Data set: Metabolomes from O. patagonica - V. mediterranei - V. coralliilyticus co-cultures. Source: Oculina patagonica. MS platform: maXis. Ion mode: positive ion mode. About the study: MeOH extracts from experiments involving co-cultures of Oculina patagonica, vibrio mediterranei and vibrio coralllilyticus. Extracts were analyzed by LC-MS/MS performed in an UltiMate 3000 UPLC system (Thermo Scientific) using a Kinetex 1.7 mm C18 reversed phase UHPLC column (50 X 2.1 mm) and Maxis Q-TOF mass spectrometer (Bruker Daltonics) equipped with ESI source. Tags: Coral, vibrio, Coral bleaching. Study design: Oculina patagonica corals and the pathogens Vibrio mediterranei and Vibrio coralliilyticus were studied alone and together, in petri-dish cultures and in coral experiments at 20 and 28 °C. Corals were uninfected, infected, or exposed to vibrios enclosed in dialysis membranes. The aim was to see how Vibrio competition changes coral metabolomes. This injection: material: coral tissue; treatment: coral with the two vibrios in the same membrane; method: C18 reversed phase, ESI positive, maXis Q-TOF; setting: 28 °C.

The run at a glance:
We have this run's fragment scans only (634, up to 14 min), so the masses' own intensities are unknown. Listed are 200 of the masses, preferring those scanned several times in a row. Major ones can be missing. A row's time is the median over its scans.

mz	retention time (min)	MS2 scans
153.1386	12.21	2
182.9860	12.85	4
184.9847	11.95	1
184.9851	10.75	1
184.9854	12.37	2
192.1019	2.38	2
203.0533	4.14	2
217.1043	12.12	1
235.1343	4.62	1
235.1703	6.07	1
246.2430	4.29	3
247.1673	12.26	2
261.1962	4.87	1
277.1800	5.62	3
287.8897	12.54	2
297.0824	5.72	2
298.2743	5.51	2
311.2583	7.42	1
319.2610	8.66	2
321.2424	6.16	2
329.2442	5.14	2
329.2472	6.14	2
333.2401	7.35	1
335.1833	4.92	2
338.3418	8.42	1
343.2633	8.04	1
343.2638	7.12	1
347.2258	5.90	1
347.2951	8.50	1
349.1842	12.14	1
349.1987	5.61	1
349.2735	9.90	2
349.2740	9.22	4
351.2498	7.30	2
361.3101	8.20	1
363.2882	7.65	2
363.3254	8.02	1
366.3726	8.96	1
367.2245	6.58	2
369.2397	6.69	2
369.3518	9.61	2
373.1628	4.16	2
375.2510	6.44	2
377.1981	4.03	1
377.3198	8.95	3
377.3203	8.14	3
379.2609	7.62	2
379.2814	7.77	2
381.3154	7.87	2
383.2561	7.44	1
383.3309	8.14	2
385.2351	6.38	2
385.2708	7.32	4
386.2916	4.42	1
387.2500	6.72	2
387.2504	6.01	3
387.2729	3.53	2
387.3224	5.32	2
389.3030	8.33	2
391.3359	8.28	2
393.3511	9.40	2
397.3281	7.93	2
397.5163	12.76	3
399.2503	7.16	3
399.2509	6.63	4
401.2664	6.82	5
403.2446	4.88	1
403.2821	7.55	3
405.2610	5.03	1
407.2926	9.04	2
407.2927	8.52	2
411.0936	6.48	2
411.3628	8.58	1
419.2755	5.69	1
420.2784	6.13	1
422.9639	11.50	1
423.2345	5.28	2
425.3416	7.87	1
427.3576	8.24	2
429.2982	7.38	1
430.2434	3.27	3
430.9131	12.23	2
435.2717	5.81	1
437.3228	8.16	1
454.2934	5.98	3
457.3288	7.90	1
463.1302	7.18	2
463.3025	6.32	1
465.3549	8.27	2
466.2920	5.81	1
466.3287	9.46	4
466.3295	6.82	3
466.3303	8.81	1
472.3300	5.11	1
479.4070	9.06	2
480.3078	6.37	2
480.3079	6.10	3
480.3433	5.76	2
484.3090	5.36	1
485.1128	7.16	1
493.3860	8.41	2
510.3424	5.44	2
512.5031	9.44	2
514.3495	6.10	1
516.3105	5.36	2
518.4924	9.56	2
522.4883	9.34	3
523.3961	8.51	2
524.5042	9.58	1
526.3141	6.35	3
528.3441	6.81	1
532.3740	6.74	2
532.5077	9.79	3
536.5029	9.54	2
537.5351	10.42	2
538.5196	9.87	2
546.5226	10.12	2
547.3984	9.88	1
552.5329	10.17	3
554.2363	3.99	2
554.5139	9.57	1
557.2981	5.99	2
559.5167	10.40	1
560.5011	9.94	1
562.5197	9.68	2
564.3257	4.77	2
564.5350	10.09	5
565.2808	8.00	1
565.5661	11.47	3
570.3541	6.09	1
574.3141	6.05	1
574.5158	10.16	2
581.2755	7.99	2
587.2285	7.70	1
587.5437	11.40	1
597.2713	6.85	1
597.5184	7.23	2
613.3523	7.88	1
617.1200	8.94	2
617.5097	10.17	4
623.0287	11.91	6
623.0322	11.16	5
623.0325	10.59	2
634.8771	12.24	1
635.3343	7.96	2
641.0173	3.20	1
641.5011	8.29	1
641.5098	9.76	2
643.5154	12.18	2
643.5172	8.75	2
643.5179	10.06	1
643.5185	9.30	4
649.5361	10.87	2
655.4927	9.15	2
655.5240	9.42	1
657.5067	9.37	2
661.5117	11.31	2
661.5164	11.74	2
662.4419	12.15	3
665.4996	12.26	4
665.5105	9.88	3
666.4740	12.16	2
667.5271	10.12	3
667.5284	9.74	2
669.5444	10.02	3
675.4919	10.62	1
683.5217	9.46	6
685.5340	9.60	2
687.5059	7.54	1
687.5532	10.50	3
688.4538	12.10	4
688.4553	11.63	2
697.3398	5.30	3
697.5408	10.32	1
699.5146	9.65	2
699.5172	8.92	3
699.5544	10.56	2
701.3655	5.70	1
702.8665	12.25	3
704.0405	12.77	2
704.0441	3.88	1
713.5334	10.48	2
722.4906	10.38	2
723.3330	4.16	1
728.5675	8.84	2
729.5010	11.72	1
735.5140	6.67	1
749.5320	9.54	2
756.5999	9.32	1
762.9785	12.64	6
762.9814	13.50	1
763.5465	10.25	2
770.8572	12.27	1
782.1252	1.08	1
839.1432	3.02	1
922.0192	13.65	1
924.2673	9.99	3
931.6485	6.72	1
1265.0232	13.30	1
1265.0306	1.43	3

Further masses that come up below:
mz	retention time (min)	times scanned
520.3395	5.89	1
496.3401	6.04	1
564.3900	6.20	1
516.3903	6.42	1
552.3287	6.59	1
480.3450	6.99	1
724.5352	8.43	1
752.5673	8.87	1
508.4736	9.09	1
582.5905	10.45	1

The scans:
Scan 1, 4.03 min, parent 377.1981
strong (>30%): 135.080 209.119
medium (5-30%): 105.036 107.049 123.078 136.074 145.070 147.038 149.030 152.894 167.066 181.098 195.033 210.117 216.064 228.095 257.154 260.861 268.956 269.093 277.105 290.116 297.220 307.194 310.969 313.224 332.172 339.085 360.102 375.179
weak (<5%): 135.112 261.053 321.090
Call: Likely Bisphenol A bis(2,3-dihydroxypropyl) ether, CC(C)(c1ccc(OCC(O)CO)cc1)c1ccc(OCC(O)CO)cc1 (C21H28O6, [M+H]+).
Fragment ions:
277.105 = C15H17O5+
257.154 = C17H21O2+
209.119 = C12H17O3+ (*C(C)(C)c1ccc(OCC(O)CO)cc1)
135.080 = C9H11O+
107.049 = C7H7O+
Ranked candidates for C21H28O6 [M+H]+:
Bisphenol A bis(2,3-dihydroxypropyl) ether, CC(C)(c1ccc(OCC(O)CO)cc1)c1ccc(OCC(O)CO)cc1 82%
not listed 18%

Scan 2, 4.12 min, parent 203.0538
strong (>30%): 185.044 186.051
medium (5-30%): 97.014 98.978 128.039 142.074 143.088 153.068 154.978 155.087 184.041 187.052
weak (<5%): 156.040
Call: Likely Diphenylsulfoxide, [O-][S+](c1ccccc1)c1ccccc1 (C12H10OS, [M+H]+).

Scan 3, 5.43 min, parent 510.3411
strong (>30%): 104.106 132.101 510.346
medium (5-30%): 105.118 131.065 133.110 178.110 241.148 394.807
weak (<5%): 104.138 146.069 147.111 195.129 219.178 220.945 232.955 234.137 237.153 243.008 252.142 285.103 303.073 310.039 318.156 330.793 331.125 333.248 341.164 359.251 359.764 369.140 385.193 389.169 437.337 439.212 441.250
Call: [M+H]+ of C28H47NO7; a weak lead is LDGCC 18:4, CCC=CCC=CCC=CCC=CCCCCC(=O)OCC(O)COC(OCC[N+](C)(C)C)C(=O)[O-] or something close to it.
Fragment ions:
510.346 = precursor
132.101 = C6H14NO2+
104.106 = C5H14NO+

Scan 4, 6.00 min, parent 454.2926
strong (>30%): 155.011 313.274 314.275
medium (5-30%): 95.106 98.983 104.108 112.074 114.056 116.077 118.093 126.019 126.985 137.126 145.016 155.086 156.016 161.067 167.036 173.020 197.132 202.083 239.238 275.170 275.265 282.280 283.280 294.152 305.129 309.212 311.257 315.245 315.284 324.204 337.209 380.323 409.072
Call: LPE 16:0, C21H44NO7P, [M+H]+; lysophosphatidylethanolamine by its class-specific fragments. Branching and the place of the chain on the backbone are not determined.
Fragment ions:
313.274 = C19H37O3+
311.257 = C19H35O3+
282.280 = C18H36NO+
239.238 = C16H31O+
202.083 = C5H17NO5P+
173.020 = C3H10O6P+
155.086 = C12H11+
155.011 = C3H8O5P+
126.019 = C5H4NO3+
114.056 = C5H8NO2+
98.983 = H4O4P+

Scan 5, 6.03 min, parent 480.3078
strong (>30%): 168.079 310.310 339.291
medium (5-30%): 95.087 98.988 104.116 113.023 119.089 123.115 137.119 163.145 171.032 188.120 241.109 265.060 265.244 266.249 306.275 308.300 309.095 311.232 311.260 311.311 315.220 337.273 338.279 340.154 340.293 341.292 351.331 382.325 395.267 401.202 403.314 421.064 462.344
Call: Fragments are those of a lysophosphatidylethanolamine. Mass fits LPE 18:1, C23H46NO7P, as [M+H]+. The chain is known only by its carbons and double bonds.
Fragment ions:
340.154 = C13H27NO7P+
339.291 = C21H39O3+
337.273 = C21H37O3+
311.260 = C19H35O3+
310.310 = C20H40NO+
168.079 = C5H15NO3P+
113.023 = C5H5O3+
95.087 = C7H11+

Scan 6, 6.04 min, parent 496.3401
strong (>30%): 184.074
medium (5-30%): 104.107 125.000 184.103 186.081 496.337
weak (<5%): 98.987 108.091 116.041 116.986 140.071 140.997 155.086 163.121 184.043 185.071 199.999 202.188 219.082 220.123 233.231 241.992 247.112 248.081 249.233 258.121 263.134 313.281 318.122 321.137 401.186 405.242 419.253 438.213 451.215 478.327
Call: Lipid: LPC 16:0 (C24H50NO7P, [M+H]+). Branching and the place of the chain on the backbone are not determined.
Fragment ions:
496.337 = precursor
478.327 = C24H49NO6P+ (loss of H2O)
184.074 = C5H15NO4P+
125.000 = C2H6O4P+
104.107 = C5H14NO+

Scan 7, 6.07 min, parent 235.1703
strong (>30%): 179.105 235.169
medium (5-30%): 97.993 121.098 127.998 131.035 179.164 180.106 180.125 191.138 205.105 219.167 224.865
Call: Likely 3,5-Ditert-butyl-4-hydroxybenzaldehyde, CC(C)(C)c1cc(C=O)cc(C(C)(C)C)c1O (C15H22O2, [M+H]+). This scan alone may not settle the call.
Fragment ions:
235.169 = precursor
179.105 = C11H15O2+ (*c1cc(C=O)cc(C(C)(C)C)c1O)
Ranked candidates for C15H22O2 [M+H]+:
3,5-Ditert-butyl-4-hydroxybenzaldehyde, CC(C)(C)c1cc(C=O)cc(C(C)(C)C)c1O 85%
3,5-Di-tert-butylsalicylaldehyde, CC(C)(C)c1cc(C=O)c(O)c(C(C)(C)C)c1 4%
not listed 11%

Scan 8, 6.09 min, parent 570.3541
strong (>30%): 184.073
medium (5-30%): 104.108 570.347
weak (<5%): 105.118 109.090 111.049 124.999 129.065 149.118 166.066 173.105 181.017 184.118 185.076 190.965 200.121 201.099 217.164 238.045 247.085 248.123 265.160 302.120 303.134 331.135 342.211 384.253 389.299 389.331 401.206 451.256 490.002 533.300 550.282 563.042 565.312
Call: Lipid: LPC 22:5 (C30H52NO7P, [M+H]+). The chain is known only by its carbons and double bonds.
Fragment ions:
184.073 = C5H15NO4P+
124.999 = C2H6O4P+
104.108 = C5H14NO+

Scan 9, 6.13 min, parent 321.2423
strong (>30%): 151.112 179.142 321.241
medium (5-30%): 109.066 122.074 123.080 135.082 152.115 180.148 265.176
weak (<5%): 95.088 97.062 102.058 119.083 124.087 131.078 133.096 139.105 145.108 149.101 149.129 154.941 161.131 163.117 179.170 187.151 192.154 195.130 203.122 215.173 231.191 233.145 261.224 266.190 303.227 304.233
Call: [M+H]+ of C20H32O3; a weak lead is 11-(3,4-dimethyl-5-propylfuran-2-yl)undec-10-enoic acid, CCCc1oc(C=CCCCCCCCCC(=O)O)c(C)c1C or something close to it.
Fragment ions:
321.241 = precursor
179.142 = C12H19O+
151.112 = C10H15O+
135.082 = C9H11O+
123.080 = C8H11O+
109.066 = C7H9O+

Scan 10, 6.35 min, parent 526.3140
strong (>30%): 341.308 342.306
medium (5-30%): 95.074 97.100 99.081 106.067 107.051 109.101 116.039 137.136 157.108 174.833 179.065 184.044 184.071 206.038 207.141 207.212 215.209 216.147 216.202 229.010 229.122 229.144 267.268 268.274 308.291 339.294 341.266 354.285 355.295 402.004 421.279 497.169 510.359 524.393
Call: Probably LPS 18:0, C24H48NO9P, as [M+H]+.
Fragment ions:
341.308 = C21H41O3+
267.268 = C18H35O+
229.144 = C12H21O4+
229.010 = C5H10O8P+
207.212 = C15H27+
109.101 = C8H13+
99.081 = C6H11O+

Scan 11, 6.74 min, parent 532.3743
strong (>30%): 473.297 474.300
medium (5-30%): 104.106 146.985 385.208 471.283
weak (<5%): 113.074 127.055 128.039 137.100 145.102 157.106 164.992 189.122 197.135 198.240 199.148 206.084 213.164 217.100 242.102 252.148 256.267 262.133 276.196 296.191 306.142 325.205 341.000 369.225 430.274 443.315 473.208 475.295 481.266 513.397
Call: Probably LPC O-18:0, C26H56NO6P, as [M+Na]+.
Fragment ions:
473.297 = C23H47NaO6P+ (loss of C3H9N)
164.992 = C2H7NaO5P+
146.985 = C4H4O4P+
104.106 = C5H14NO+

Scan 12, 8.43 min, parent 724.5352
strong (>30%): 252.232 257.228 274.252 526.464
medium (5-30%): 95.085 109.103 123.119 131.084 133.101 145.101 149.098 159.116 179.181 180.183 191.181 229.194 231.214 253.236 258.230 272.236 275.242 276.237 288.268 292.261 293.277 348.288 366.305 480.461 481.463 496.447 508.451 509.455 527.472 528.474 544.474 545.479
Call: Probably HexCer 35:4;O3, C41H73NO9, as [M+H]+.
Fragment ions:
545.479 = C32H65O6+
544.474 = C35H62NO3+
526.464 = C35H60NO2+
509.455 = C32H61O4+
481.463 = C31H61O3+
288.268 = C20H34N+
274.252 = C19H32N+
272.236 = C19H30N+
257.228 = C19H29+
252.232 = C16H30NO+
229.194 = C17H25+
179.181 = C13H23+
159.116 = C12H15+
145.101 = C11H13+
133.101 = C10H13+
95.085 = C7H11+

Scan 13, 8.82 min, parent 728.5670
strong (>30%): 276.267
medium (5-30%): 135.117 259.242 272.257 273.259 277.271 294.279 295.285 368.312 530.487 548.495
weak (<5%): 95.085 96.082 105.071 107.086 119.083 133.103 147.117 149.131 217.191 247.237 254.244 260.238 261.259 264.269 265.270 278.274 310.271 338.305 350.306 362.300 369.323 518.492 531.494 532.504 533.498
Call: Lipid HexCer 35:2;O3 (C41H77NO9, [M+H]+); chains and positions are not fixed.
Fragment ions:
350.306 = C22H40NO2+
294.279 = C19H36NO+
276.267 = C19H34N+
272.257 = C16H34NO2+
259.242 = C19H31+
135.117 = C10H15+
105.071 = C8H9+

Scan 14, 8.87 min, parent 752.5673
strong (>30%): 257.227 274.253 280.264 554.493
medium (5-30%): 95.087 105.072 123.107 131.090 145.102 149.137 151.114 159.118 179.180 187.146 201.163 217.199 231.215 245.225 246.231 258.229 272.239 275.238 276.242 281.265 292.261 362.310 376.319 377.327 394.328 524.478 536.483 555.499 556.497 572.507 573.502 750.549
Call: A weak lead: HexCer 37:4;O3, C43H77NO9, [M+H]+.
Fragment ions:
573.502 = C41H65O+
572.507 = C37H66NO3+
554.493 = C37H64NO2+
377.327 = C21H45O5+
280.264 = C18H34NO+
275.238 = C19H31O+
274.253 = C19H32N+
272.239 = C19H30N+
257.227 = C19H29+
245.225 = C18H29+
201.163 = C15H21+
179.180 = C13H23+
159.118 = C12H15+
145.102 = C11H13+

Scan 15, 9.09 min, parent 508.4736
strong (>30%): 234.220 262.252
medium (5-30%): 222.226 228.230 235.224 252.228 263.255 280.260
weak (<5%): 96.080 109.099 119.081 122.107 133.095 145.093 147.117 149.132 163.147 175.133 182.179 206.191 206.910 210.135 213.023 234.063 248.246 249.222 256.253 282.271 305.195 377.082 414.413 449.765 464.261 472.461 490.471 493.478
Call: Probably Cer 32:2;O2, C32H61NO3, as [M+H]+.
Fragment ions:
262.252 = C18H32N+
234.220 = C16H28N+
149.132 = C11H17+

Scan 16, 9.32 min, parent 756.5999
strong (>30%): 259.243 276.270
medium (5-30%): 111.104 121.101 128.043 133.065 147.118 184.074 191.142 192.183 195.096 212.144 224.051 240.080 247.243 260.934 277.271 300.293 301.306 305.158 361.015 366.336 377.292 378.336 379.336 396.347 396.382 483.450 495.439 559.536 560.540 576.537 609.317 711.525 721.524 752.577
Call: Probably HexCer 37:2;O3, C43H81NO9, as [M+H]+.
Fragment ions:
576.537 = C37H70NO3+
560.540 = C37H70NO2+
495.439 = C31H59O4+
396.382 = C25H50NO2+
396.347 = C24H46NO3+
379.336 = C28H43+
378.336 = C24H44NO2+
377.292 = C20H41O6+
366.336 = C23H44NO2+
305.158 = C14H25O7+
276.270 = C19H34N+
259.243 = C19H31+
247.243 = C18H31+
212.144 = C15H18N+
191.142 = C13H19O+
133.065 = C9H9O+
121.101 = C9H13+

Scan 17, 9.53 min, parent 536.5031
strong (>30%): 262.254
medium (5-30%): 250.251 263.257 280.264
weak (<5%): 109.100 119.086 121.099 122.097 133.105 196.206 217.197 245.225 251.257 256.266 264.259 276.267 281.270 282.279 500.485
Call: A weak lead: Cer 34:2;O2, C34H65NO3, [M+H]+.
Fragment ions:
280.264 = C18H34NO+
262.254 = C18H32N+
250.251 = C17H32N+

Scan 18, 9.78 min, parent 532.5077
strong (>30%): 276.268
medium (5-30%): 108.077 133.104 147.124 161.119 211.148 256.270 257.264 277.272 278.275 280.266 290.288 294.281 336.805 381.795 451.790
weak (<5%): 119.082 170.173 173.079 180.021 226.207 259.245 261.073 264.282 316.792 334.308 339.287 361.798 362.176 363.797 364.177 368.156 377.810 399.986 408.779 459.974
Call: Probably Cer 35:2;O2, C35H67NO3, as [M+H-H2O]+.
Fragment ions:
294.281 = C19H36NO+
280.266 = C18H34NO+
276.268 = C19H34N+
211.148 = C16H19+

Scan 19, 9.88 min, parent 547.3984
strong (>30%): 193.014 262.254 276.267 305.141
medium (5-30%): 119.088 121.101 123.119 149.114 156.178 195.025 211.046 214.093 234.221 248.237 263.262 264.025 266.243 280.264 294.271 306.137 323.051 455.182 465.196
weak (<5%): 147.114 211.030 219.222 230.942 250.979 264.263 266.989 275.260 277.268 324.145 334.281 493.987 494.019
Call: Probably HexCer 22:2;O2, C28H51NO8, as [M+NH4]+.
Fragment ions:
280.264 = C18H34NO+
276.267 = C19H34N+
275.260 = C16H35O3+
262.254 = C18H32N+
248.237 = C17H30N+
234.221 = C16H28N+
214.093 = C6H16NO7+
211.046 = C6H11O8+
193.014 = C9H5O5+
147.114 = C6H15N2O2+
121.101 = C9H13+

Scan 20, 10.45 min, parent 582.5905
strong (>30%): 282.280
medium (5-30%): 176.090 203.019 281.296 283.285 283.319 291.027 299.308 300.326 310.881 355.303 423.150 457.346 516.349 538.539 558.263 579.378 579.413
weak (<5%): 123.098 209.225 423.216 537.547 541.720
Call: [M+NH4]+ of C36H72N2O2; a weak lead is N-[2-(hexadecanoylamino)ethyl]octadecanamide, CCCCCCCCCCCCCCCCCC(=O)NCCNC(=O)CCCCCCCCCCCCCCC or something close to it. This scan alone may not settle the call.
Fragment ions:
300.326 = C19H42NO+
299.308 = C18H39N2O+
282.280 = C18H36NO+
281.296 = C18H37N2+

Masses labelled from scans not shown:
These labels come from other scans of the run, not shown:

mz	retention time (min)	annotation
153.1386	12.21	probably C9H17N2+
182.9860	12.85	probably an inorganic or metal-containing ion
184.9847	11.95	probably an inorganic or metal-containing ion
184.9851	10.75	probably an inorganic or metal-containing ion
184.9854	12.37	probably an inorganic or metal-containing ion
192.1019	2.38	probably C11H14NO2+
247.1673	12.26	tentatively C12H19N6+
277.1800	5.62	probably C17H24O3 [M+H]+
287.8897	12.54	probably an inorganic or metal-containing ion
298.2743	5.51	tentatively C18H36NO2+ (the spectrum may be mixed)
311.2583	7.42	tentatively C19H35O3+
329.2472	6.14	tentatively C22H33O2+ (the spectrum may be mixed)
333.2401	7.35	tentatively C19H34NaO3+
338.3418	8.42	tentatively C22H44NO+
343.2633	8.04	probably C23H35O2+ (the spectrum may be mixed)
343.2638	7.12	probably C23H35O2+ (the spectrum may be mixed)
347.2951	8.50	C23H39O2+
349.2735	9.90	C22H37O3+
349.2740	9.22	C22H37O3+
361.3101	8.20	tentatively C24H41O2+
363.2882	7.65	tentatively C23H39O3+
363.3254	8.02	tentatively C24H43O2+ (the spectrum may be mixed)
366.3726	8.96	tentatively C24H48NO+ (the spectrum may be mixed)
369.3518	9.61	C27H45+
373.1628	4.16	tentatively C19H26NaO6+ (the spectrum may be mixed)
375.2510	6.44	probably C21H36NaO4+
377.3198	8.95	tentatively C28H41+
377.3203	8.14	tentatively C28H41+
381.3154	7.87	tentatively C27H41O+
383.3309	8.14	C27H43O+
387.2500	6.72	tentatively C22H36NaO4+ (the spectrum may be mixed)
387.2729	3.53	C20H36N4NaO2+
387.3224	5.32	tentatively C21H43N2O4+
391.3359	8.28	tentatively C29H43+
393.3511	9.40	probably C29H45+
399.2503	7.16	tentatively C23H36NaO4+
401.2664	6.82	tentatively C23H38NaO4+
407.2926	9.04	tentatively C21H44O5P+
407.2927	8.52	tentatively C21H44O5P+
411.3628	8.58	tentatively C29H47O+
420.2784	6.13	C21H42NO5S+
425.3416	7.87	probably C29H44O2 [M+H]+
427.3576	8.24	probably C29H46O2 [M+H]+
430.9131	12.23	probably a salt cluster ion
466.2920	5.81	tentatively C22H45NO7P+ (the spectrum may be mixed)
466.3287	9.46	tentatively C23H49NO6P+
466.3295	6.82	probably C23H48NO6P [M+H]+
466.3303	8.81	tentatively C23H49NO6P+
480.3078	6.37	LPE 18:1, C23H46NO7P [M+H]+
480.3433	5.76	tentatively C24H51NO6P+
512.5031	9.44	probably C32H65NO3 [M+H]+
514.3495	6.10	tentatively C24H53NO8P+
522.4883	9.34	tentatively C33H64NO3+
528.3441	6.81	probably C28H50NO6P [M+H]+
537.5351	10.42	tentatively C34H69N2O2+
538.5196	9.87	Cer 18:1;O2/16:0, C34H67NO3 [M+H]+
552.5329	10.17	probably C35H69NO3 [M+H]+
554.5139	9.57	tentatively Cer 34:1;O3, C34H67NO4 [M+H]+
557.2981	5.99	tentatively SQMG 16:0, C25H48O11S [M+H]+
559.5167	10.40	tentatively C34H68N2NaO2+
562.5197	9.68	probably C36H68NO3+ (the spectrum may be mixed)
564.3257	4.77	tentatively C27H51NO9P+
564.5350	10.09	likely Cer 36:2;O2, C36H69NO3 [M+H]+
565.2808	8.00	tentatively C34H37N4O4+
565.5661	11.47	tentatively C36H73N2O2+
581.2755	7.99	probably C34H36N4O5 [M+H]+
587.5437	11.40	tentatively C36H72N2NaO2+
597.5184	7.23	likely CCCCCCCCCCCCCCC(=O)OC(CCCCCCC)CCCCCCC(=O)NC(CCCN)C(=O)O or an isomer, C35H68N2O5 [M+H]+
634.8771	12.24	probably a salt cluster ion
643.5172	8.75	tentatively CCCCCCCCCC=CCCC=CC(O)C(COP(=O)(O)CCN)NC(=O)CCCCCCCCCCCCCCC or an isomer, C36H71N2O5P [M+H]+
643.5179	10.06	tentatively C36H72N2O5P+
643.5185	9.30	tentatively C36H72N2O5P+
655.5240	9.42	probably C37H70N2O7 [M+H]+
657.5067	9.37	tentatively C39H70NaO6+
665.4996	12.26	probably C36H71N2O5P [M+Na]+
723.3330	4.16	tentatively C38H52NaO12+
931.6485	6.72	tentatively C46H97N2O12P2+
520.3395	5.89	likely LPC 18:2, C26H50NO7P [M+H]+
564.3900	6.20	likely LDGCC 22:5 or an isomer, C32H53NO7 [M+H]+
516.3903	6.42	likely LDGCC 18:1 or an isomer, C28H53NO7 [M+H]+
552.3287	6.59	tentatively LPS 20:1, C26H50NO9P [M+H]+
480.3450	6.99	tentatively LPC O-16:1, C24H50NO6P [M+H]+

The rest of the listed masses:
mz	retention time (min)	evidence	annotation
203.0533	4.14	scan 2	likely Diphenylsulfoxide, C12H10OS [M+H]+, usually a lab contaminant
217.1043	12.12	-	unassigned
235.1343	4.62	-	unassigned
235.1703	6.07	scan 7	likely 3,5-Ditert-butyl-4-hydroxybenzaldehyde, C15H22O2 [M+H]+, usually a lab contaminant
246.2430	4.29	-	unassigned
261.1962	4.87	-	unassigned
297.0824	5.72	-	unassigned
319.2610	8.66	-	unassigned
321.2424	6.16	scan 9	tentatively 11-(3,4-dimethyl-5-propylfuran-2-yl)undec-10-enoic acid or an isomer, C20H32O3 [M+H]+
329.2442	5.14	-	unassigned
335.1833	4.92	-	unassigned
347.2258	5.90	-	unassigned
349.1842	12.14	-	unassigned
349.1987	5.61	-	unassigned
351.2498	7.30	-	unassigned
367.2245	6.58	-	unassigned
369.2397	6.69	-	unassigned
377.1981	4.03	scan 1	likely Bisphenol A bis(2,3-dihydroxypropyl) ether, C21H28O6 [M+H]+, usually a lab contaminant
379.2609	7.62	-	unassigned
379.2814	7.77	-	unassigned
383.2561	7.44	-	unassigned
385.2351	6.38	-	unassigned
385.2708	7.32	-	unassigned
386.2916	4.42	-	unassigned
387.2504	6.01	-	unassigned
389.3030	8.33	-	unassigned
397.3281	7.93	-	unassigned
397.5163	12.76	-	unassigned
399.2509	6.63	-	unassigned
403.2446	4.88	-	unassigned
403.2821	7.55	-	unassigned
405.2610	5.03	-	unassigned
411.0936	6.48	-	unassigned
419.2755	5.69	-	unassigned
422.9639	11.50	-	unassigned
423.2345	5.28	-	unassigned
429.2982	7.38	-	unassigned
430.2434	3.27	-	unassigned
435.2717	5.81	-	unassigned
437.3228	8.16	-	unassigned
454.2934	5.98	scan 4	LPE 16:0, C21H44NO7P [M+H]+
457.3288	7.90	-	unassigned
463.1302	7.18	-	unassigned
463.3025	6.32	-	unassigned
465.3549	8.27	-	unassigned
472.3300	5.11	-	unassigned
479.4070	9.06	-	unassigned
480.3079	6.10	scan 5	LPE 18:1, C23H46NO7P [M+H]+
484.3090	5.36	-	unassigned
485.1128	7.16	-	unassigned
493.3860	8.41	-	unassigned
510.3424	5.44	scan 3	tentatively LDGCC 18:4 or an isomer, C28H47NO7 [M+H]+
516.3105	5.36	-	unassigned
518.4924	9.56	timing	probably [M+H-H2O]+ of the molecule that gives 536.5029 (tentatively Cer 34:2;O2)
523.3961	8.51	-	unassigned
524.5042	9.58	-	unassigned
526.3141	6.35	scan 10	likely LPS 18:0, C24H48NO9P [M+H]+
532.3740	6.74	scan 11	likely LPC O-18:0, C26H56NO6P [M+Na]+
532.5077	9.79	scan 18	likely Cer 35:2;O2, C35H67NO3 [M+H-H2O]+
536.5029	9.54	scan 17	tentatively Cer 34:2;O2, C34H65NO3 [M+H]+
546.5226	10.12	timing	probably [M+H-H2O]+ of the molecule that gives 564.5350 (likely Cer 36:2;O2)
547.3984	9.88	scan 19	likely HexCer 22:2;O2, C28H51NO8 [M+NH4]+
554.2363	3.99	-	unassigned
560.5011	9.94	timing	probably [M+Na]+ of the molecule that gives 538.5196 (Cer 18:1;O2/16:0)
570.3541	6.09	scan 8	LPC 22:5, C30H52NO7P [M+H]+
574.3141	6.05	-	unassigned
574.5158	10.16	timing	probably [M+Na]+ of the molecule that gives 552.5329 (C35H69NO3)
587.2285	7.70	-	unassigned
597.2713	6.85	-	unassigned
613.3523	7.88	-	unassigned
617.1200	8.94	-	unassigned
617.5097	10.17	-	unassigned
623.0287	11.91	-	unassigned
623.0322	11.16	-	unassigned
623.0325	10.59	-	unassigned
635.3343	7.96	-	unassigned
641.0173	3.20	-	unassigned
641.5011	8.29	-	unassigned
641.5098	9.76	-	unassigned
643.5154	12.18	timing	probably [M+H]+ of the molecule that gives 665.4996 (C36H71N2O5P)
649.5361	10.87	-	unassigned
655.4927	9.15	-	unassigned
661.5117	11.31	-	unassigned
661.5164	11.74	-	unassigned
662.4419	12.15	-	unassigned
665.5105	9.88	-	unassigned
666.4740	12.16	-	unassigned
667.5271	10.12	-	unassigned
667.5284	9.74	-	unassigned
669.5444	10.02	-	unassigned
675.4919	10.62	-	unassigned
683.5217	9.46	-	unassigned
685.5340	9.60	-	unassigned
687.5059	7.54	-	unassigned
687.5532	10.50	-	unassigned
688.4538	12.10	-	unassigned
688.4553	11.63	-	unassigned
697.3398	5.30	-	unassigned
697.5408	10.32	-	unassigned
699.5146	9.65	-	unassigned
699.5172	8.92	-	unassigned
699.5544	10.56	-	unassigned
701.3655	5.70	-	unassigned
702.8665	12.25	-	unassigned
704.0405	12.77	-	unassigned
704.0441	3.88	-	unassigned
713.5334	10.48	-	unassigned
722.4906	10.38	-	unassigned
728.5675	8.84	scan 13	HexCer 35:2;O3, C41H77NO9 [M+H]+
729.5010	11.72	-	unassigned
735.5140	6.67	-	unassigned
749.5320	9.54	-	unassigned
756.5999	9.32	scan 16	likely HexCer 37:2;O3, C43H81NO9 [M+H]+
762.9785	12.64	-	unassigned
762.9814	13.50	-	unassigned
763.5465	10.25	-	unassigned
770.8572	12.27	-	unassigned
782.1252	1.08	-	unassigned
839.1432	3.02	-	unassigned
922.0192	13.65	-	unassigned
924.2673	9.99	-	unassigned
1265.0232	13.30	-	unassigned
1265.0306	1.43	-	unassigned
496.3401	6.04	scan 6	LPC 16:0, C24H50NO7P [M+H]+
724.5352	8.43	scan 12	likely HexCer 35:4;O3, C41H73NO9 [M+H]+
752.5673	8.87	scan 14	tentatively HexCer 37:4;O3, C43H77NO9 [M+H]+
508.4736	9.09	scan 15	likely Cer 32:2;O2, C32H61NO3 [M+H]+
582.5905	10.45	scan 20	tentatively N-[2-(hexadecanoylamino)ethyl]octadecanamide or an isomer, C36H72N2O2 [M+NH4]+, usually a lab contaminant

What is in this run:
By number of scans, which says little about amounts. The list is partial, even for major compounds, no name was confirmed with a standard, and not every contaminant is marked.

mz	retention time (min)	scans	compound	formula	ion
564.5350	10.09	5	likely Cer 36:2;O2	C36H69NO3	[M+H]+
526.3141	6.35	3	likely LPS 18:0	C24H48NO9P	[M+H]+
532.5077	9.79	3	likely Cer 35:2;O2	C35H67NO3	[M+H-H2O]+
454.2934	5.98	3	LPE 16:0	C21H44NO7P	[M+H]+
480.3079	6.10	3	LPE 18:1	C23H46NO7P	[M+H]+
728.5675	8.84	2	HexCer 35:2;O3	C41H77NO9	[M+H]+
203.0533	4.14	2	likely Diphenylsulfoxide, usually a lab contaminant	C12H10OS	[M+H]+
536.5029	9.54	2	tentatively Cer 34:2;O2	C34H65NO3	[M+H]+
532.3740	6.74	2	likely LPC O-18:0	C26H56NO6P	[M+Na]+
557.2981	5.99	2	tentatively SQMG 16:0	C25H48O11S	[M+H]+
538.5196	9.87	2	Cer 18:1;O2/16:0	C34H67NO3	[M+H]+
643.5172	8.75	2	tentatively CCCCCCCCCC=CCCC=CC(O)C(COP(=O)(O)CCN)NC(=O)CCCCCCCCCCCCCCC or an isomer	C36H71N2O5P	[M+H]+
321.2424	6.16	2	tentatively 11-(3,4-dimethyl-5-propylfuran-2-yl)undec-10-enoic acid or an isomer	C20H32O3	[M+H]+
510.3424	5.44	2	tentatively LDGCC 18:4 or an isomer	C28H47NO7	[M+H]+
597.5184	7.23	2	likely CCCCCCCCCCCCCCC(=O)OC(CCCCCCC)CCCCCCC(=O)NC(CCCN)C(=O)O or an isomer	C35H68N2O5	[M+H]+
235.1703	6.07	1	likely 3,5-Ditert-butyl-4-hydroxybenzaldehyde, usually a lab contaminant	C15H22O2	[M+H]+
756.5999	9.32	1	likely HexCer 37:2;O3	C43H81NO9	[M+H]+
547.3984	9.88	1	likely HexCer 22:2;O2	C28H51NO8	[M+NH4]+
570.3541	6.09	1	LPC 22:5	C30H52NO7P	[M+H]+
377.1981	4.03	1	likely Bisphenol A bis(2,3-dihydroxypropyl) ether, usually a lab contaminant	C21H28O6	[M+H]+
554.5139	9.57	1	tentatively Cer 34:1;O3	C34H67NO4	[M+H]+
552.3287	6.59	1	tentatively LPS 20:1	C26H50NO9P	[M+H]+
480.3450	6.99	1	tentatively LPC O-16:1	C24H50NO6P	[M+H]+
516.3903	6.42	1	likely LDGCC 18:1 or an isomer	C28H53NO7	[M+H]+
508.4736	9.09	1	likely Cer 32:2;O2	C32H61NO3	[M+H]+
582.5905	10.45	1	tentatively N-[2-(hexadecanoylamino)ethyl]octadecanamide or an isomer, usually a lab contaminant	C36H72N2O2	[M+NH4]+
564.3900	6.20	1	likely LDGCC 22:5 or an isomer	C32H53NO7	[M+H]+
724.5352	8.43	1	likely HexCer 35:4;O3	C41H73NO9	[M+H]+
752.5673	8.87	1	tentatively HexCer 37:4;O3	C43H77NO9	[M+H]+
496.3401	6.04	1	LPC 16:0	C24H50NO7P	[M+H]+
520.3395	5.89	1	likely LPC 18:2	C26H50NO7P	[M+H]+